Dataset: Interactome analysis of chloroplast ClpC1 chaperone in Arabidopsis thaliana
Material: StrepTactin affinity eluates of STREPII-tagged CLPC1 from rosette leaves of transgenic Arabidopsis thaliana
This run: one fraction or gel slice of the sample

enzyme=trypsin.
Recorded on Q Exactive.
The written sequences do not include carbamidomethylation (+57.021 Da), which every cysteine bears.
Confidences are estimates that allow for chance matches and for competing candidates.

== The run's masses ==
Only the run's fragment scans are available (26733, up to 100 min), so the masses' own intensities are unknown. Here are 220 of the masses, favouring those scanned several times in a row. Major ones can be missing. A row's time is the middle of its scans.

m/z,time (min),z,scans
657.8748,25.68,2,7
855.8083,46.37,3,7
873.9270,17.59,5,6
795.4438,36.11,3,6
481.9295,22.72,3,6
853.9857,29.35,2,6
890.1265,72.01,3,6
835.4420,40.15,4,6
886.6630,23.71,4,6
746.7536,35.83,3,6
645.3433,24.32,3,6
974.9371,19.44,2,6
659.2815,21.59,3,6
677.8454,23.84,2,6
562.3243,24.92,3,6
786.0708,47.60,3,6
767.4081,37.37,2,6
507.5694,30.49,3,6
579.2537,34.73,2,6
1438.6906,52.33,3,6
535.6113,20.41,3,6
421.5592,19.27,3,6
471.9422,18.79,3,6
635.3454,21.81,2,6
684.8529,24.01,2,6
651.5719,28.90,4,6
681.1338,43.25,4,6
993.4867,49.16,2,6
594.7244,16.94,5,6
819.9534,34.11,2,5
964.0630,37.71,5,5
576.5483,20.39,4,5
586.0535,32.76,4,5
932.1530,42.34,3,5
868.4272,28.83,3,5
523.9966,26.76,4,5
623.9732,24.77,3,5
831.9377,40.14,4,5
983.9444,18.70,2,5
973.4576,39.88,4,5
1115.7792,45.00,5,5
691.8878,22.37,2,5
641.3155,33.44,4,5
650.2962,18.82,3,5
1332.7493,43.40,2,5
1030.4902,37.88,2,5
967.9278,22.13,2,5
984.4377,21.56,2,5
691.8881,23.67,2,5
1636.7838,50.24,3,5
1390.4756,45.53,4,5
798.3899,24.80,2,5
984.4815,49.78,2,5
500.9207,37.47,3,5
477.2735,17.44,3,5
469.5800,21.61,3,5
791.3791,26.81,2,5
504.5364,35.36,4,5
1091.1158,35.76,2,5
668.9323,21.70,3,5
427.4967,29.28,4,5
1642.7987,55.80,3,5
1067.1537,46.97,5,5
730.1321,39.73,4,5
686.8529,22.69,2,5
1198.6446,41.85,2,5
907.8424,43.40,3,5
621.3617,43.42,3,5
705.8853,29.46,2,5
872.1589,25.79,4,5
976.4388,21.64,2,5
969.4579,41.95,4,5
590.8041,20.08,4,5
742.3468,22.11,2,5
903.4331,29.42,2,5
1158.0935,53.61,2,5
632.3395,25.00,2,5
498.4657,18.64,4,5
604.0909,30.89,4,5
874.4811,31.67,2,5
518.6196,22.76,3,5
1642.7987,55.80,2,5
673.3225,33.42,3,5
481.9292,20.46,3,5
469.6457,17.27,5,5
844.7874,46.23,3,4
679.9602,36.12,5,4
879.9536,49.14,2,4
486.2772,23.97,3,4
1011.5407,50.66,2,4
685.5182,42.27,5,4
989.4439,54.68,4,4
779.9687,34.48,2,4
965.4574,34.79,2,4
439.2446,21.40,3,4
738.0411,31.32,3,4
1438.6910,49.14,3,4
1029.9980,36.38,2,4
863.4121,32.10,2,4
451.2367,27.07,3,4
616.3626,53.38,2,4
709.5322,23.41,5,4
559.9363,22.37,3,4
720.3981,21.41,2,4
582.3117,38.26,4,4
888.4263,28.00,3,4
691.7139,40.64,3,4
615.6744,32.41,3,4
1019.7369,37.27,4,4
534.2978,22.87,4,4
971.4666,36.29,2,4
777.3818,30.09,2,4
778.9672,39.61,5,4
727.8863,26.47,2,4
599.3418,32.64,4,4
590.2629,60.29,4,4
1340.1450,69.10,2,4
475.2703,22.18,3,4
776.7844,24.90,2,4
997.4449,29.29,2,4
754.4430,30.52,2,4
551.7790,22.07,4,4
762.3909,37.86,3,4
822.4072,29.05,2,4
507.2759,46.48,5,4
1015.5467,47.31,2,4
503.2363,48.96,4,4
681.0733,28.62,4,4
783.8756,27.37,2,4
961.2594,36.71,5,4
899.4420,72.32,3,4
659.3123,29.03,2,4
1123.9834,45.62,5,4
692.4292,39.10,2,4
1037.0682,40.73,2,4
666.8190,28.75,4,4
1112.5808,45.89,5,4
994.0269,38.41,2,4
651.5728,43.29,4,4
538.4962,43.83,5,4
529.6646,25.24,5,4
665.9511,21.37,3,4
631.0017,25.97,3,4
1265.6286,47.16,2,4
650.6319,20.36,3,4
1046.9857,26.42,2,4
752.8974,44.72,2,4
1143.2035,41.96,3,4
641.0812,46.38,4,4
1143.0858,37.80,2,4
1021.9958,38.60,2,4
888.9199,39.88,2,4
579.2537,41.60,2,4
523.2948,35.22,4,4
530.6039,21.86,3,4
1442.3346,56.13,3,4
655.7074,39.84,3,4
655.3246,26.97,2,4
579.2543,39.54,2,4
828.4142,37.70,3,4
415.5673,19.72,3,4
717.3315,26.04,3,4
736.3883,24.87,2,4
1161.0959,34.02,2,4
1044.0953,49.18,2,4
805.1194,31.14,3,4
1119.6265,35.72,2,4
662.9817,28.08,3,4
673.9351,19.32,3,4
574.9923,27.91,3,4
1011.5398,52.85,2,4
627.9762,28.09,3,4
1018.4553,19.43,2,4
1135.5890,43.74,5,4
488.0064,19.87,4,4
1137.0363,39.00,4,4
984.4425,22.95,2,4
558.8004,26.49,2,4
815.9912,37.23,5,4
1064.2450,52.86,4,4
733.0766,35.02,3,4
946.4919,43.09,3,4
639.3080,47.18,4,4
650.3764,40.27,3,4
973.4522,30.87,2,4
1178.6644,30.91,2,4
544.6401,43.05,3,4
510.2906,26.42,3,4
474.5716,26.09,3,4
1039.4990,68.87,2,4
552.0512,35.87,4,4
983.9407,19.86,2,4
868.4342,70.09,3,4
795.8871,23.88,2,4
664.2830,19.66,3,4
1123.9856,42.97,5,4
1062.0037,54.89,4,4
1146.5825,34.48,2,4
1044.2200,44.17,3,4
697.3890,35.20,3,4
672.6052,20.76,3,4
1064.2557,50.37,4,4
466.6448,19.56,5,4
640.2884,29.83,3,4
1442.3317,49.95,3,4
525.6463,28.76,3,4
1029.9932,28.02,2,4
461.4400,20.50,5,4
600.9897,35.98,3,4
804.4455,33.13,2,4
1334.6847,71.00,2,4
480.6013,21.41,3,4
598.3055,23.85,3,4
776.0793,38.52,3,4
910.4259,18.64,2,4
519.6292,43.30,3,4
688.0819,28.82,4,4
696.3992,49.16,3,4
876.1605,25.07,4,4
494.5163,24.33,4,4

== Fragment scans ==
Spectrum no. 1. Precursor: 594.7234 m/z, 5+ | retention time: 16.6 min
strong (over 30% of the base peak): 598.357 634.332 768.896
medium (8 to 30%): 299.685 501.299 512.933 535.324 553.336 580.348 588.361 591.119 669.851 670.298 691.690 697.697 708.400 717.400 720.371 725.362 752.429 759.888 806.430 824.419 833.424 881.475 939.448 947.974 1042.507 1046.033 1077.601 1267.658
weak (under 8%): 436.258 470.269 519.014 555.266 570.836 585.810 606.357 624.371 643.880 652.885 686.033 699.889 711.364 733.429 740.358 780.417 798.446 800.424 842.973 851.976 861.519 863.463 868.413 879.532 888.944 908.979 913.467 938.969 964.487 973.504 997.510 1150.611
Matches: {"EVKPVPTKPVTQEPTAPKEDEAPPKEK": "almost certain, 99%"}
Source protein: Protein TIC 62, chloroplastic (TIC62, Q8H0U5)
Peak labels:
501.299 → y4
598.357 → y5 +P
299.685 → y5²⁺
798.446 → y7 +EA
913.467 → y8 +D
1042.507 → y9 +E
585.810 → y10²⁺ +K
1267.658 → y11 +P
634.332 → y11²⁺
669.851 → y12²⁺ +A
720.371 → y13²⁺ +T
768.896 → y14²⁺ +P
512.933 → y14³⁺
833.424 → y15²⁺ +E
947.974 → y17²⁺ +TQ
997.510 → y18²⁺ +V
1046.033 → y19²⁺ +P
697.697 → y19³⁺
806.430 → y22³⁺ +PTK
553.336 → b5
879.532 → b8 +PTK
652.885 → b12²⁺
717.400 → b13²⁺ +E
851.976 → b16²⁺ +PTA
580.348 → y5-H2O
780.417 → y7-H2O
711.364 → y13-H2O²⁺
759.888 → y14-H2O²⁺
824.419 → y15-H2O²⁺
888.944 → y16-NH3²⁺
938.969 → y17-H2O²⁺
436.258 → b4-H2O
535.324 → b5-H2O
733.429 → b7-H2O
861.519 → b8-H2O
643.880 → b12-H2O²⁺
708.400 → b13-H2O²⁺
842.973 → b16-H2O²⁺
591.119 → parent-H2O⁵⁺
624.371 → int(PTKPVT)

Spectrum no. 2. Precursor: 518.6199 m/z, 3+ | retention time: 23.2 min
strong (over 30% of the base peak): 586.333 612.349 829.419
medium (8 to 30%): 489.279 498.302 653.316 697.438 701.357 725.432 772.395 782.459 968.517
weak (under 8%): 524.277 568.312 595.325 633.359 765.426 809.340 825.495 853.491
Matches: {"RVLENLGADPSNIR": "almost certain, 99%"}
Source protein: Chaperone protein ClpC1, chloroplastic (CLPC1, Q9FI56) (or a close relative)
Peak labels:
489.279 → y4
586.333 → y5 +P
701.357 → y6 +D
772.395 → y7 +A
829.419 → y8 +G
498.302 → b4
612.349 → b5 +N
725.432 → b6 +L
782.459 → b7 +G
853.491 → b8 +A
968.517 → b9 +D
595.325 → b5-NH3
765.426 → b7-NH3
697.438 → a6
825.495 → a8

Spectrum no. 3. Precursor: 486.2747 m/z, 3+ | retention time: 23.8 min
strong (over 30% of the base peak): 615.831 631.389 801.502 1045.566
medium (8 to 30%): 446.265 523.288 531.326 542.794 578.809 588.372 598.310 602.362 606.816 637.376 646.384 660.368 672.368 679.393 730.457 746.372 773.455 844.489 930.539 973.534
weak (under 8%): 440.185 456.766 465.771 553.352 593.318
Matches: {"LIEQEAIELKDR": "almost certain, 99%"}
Source protein: DNA gyrase subunit A, chloroplastic/mitochondrial (GYRA, Q9CAF6)
Peak labels:
531.326 → y4
660.368 → y5 +E
773.455 → y6 +I
844.489 → y7 +A
973.534 → y8 +E
615.831 → y10²⁺ +EQ
672.368 → y11²⁺ +I
542.794 → y9-NH3²⁺
606.816 → y10-H2O²⁺

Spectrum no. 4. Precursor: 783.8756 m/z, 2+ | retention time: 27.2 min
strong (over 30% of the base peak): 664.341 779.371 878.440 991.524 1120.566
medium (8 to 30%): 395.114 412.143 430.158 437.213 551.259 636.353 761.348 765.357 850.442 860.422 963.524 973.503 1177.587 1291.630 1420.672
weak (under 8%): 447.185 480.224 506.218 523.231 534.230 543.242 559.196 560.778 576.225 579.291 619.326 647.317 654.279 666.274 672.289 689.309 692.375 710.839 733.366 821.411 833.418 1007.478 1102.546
Matches: {"LGEHNIDVLEGNEQ": "almost certain, 99%"}
Source protein: Trypsin (P00761, Sus scrofa), a common contaminant
Peak labels:
447.185 → y4
576.225 → y5 +E
689.309 → y6 +L
437.213 → b4
551.259 → b5 +N
664.341 → b6 +I
779.371 → b7 +D
878.440 → b8 +V
991.524 → b9 +L
1120.566 → b10 +E
1177.587 → b11 +G
1291.630 → b12 +N
1420.672 → b13 +E
710.839 → b13²⁺
430.158 → y4-NH3
559.196 → y5-NH3
672.289 → y6-NH3
534.230 → b5-NH3
647.317 → b6-NH3
860.422 → b8-H2O
973.503 → b9-H2O
1102.546 → b10-H2O
850.442 → a8
963.524 → a9
480.224 → int(HNID)

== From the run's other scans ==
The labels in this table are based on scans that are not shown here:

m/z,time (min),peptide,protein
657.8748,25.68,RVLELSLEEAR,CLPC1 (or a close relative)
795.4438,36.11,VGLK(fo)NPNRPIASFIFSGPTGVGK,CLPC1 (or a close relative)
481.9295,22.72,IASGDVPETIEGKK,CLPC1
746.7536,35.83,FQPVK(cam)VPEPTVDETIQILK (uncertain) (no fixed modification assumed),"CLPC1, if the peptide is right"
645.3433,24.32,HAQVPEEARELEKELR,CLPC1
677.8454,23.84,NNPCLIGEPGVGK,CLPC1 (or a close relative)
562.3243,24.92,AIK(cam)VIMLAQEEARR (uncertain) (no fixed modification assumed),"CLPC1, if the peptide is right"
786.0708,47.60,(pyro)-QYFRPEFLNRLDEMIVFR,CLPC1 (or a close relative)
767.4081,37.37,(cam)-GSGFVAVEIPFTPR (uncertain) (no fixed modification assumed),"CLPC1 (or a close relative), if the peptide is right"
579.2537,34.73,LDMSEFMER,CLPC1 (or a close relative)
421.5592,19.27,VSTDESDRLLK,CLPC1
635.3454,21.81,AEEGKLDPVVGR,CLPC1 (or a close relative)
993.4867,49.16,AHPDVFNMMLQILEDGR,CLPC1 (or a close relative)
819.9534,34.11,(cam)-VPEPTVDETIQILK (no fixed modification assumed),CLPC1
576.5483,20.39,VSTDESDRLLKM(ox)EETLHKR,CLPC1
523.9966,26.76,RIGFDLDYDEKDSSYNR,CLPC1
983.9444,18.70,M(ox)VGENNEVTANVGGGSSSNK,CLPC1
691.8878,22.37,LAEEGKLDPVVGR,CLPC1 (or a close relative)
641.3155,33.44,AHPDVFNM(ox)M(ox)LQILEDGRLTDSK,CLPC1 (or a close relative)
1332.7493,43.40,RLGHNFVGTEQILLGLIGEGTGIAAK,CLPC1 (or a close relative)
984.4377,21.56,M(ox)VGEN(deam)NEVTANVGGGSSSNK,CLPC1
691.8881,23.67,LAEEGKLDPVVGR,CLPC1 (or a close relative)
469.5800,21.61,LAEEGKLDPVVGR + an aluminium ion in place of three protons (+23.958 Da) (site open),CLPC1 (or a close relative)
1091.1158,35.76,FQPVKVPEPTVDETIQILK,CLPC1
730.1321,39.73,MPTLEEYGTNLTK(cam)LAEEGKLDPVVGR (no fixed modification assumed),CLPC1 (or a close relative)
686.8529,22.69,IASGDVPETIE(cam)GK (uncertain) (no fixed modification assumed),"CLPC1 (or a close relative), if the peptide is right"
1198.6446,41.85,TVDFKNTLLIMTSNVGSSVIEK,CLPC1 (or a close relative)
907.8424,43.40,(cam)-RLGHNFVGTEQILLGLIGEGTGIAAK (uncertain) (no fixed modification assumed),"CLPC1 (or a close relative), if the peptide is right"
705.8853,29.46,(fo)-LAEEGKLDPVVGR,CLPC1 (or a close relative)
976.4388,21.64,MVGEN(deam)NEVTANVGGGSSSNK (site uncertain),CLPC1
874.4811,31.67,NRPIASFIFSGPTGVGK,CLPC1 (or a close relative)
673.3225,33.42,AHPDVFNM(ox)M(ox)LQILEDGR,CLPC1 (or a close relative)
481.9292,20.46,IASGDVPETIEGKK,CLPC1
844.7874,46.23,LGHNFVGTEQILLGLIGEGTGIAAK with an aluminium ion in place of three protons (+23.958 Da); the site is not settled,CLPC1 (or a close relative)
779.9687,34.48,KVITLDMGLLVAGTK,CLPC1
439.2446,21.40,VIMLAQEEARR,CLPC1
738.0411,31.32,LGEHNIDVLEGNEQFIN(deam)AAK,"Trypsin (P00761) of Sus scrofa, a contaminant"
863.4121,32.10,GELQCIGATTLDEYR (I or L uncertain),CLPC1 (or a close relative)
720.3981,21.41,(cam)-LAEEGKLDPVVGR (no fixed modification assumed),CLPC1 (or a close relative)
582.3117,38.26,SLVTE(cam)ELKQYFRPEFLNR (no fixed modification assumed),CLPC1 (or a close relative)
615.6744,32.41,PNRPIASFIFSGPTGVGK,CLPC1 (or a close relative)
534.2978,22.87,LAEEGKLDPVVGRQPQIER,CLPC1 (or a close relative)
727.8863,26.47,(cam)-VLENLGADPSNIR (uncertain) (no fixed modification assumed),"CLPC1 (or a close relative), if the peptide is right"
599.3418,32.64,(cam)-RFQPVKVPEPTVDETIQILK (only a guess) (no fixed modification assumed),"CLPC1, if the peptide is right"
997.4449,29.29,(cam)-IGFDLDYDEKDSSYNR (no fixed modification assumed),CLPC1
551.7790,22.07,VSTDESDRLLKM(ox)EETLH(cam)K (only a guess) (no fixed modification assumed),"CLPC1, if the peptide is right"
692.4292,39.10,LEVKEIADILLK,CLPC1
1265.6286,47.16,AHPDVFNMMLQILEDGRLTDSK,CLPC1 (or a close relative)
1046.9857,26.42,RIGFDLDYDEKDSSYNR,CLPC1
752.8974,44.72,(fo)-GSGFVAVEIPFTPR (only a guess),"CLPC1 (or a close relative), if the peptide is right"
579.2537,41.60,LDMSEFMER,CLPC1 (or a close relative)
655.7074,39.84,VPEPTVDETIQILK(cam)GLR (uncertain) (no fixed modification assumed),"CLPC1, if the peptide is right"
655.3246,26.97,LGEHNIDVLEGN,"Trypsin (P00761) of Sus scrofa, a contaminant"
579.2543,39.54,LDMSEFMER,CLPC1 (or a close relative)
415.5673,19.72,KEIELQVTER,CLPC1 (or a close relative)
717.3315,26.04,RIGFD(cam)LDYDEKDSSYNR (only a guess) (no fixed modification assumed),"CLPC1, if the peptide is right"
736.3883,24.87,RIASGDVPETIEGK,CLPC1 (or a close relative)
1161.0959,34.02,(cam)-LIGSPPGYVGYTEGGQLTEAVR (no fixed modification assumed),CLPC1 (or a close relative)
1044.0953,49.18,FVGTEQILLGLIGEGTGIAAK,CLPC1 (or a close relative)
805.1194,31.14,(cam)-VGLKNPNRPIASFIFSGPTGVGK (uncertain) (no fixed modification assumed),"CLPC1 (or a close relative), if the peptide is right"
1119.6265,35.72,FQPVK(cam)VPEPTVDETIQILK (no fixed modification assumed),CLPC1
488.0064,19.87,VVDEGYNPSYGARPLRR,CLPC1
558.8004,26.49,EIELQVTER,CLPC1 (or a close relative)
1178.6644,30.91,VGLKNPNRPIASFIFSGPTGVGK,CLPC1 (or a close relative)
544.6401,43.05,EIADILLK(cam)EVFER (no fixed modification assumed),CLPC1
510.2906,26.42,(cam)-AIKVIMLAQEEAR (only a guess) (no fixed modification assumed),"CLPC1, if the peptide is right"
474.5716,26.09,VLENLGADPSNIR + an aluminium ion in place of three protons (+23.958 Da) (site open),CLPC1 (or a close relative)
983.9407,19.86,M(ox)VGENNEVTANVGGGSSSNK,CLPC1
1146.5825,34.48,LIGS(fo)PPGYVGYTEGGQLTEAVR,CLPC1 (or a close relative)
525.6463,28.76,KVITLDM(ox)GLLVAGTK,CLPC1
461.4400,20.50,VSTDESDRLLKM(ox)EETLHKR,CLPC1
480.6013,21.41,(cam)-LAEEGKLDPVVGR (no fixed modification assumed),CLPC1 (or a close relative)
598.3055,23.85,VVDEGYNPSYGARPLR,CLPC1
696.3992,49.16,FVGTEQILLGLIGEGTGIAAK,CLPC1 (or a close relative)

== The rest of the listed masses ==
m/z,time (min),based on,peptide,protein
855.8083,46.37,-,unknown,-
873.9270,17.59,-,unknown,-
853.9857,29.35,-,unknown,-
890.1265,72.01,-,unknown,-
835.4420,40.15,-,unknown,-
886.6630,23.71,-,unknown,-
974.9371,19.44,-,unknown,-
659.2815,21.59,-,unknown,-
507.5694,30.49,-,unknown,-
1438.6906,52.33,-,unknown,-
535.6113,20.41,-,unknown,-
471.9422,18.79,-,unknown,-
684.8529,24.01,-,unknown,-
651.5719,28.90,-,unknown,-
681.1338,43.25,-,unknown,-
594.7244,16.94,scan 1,EVKPVPTKPVTQEPTAPKEDEAPPKEK,TIC62
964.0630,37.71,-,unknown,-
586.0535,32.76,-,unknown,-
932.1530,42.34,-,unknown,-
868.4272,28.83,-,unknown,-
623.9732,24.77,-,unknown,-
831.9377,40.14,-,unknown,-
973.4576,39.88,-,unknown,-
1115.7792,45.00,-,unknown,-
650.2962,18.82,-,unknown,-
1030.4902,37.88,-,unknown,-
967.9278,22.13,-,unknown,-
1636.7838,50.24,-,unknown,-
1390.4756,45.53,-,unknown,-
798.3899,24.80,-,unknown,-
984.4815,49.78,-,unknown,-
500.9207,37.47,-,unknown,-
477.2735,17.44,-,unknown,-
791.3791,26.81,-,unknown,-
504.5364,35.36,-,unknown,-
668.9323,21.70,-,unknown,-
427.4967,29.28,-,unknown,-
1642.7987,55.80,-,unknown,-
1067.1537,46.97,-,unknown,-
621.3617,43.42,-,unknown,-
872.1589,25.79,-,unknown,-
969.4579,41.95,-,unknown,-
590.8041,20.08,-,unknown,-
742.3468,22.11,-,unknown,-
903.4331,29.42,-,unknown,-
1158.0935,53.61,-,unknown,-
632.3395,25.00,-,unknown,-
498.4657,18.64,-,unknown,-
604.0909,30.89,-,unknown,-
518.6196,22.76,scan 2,RVLENLGADPSNIR,CLPC1 (or a close relative)
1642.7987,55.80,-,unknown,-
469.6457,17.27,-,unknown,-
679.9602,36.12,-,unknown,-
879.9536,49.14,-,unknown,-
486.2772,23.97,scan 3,LIEQEAIELKDR,GYRA
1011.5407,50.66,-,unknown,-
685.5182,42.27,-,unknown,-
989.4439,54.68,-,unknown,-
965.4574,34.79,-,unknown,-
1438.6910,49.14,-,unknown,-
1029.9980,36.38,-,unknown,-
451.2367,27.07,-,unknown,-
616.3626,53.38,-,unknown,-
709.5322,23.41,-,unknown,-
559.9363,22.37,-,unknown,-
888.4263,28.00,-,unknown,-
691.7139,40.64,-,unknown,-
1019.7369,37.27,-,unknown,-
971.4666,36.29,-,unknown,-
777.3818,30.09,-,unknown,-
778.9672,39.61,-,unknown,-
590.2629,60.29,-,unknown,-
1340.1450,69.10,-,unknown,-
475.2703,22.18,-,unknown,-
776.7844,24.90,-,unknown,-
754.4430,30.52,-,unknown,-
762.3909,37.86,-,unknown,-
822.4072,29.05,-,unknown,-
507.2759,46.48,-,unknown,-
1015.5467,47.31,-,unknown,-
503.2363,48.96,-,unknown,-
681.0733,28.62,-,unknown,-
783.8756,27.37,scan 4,LGEHNIDVLEGNEQ,"Trypsin (P00761) of Sus scrofa, a contaminant"
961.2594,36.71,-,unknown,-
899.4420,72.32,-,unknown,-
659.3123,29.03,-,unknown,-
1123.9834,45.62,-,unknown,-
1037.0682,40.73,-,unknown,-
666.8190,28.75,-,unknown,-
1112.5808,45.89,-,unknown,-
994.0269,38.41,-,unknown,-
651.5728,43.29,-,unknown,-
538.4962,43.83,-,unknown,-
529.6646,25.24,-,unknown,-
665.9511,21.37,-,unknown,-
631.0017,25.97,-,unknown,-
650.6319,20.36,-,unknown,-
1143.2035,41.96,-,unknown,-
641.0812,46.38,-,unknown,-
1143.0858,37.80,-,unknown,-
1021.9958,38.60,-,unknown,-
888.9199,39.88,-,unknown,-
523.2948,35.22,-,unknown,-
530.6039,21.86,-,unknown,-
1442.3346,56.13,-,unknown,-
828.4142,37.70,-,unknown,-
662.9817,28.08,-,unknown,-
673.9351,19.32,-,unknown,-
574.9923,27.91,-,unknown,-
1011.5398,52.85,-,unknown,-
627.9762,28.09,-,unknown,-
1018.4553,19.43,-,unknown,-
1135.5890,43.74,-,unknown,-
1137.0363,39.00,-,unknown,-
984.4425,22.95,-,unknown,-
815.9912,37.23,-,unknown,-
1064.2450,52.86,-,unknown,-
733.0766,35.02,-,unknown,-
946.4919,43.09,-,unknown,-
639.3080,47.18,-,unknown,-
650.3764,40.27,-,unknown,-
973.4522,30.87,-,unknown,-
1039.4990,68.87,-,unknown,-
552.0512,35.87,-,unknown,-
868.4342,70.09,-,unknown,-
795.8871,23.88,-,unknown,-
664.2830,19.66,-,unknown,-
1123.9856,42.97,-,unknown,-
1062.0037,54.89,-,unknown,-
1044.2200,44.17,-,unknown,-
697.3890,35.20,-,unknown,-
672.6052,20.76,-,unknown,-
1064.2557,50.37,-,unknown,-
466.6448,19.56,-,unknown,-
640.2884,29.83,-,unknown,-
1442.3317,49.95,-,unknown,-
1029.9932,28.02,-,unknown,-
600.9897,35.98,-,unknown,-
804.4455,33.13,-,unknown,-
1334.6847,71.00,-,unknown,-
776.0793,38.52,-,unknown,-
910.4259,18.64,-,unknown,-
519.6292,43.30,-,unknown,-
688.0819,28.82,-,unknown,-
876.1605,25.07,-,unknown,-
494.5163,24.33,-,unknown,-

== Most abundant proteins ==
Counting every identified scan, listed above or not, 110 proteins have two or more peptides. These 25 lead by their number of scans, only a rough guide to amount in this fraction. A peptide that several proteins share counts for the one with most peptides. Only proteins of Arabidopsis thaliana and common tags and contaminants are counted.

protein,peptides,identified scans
"Chaperone protein ClpC1, chloroplastic (CLPC1, Q9FI56)",223,5408
"Chaperone protein ClpC2, chloroplastic (CLPC2, Q9SXJ7)",21,90
"Trypsin (P00761, Sus scrofa), a common contaminant",19,86
"Elongation factor 2 (LOS1, Q9ASR1)",29,61
"Heat shock protein 90-5, chloroplastic (HSP90-5, Q9SIF2)",32,48
"Chaperone protein ClpD, chloroplastic (CLPD, P42762)",20,32
"Heat shock protein 90-2 (HSP90-2, P55737)",18,31
"5-methyltetrahydropteroyltriglutamate--homocysteine methyltransferase 1 (MS1, O50008)",19,30
"Heat shock 70 kDa protein 6, chloroplastic (HSP70-6, Q9STW6)",18,27
"26S proteasome non-ATPase regulatory subunit 2 homolog A (RPN1A, Q9SIV2)",15,24
"Lipoxygenase 2, chloroplastic (LOX2, P38418)",15,22
"Maltase (AT9943_LOCUS18913, A0A7G2FDZ4)",13,19
"Subtilisin-like protease SBT1.8 (SBT1.8, Q9ZUF6)",12,19
"Ribulose bisphosphate carboxylase/oxygenase activase, chloroplastic (RCA, P10896)",10,17
"Cell division control protein 48 homolog A (CDC48A, P54609)",13,16
"4-alpha-glucanotransferase DPE2 (DPE2, Q8RXD9)",13,13
"Subtilisin-like protease SBT1.7 (SBT1.7, O65351)",8,12
"Acetyl-coenzyme A carboxylase carboxyl transferase subunit alpha, chloroplastic (CAC3, Q9LD43)",10,11
"Coatomer subunit gamma (At4g34450, Q0WW26)",9,11
"Protein EXECUTER 1, chloroplastic (EX1, Q93YW0)",8,10
"Elongation factor G, chloroplastic (CPEFG, Q9SI75)",8,10
"Alpha-xylosidase 1 (XYL1, Q9S7Y7)",6,10
"Heat shock 70 kDa protein 7, chloroplastic (HSP70-7, Q9LTX9)",6,9
"At4g22010 (SKS4, O65449)",6,9
"Protein TIC 62, chloroplastic (TIC62, Q8H0U5)",4,9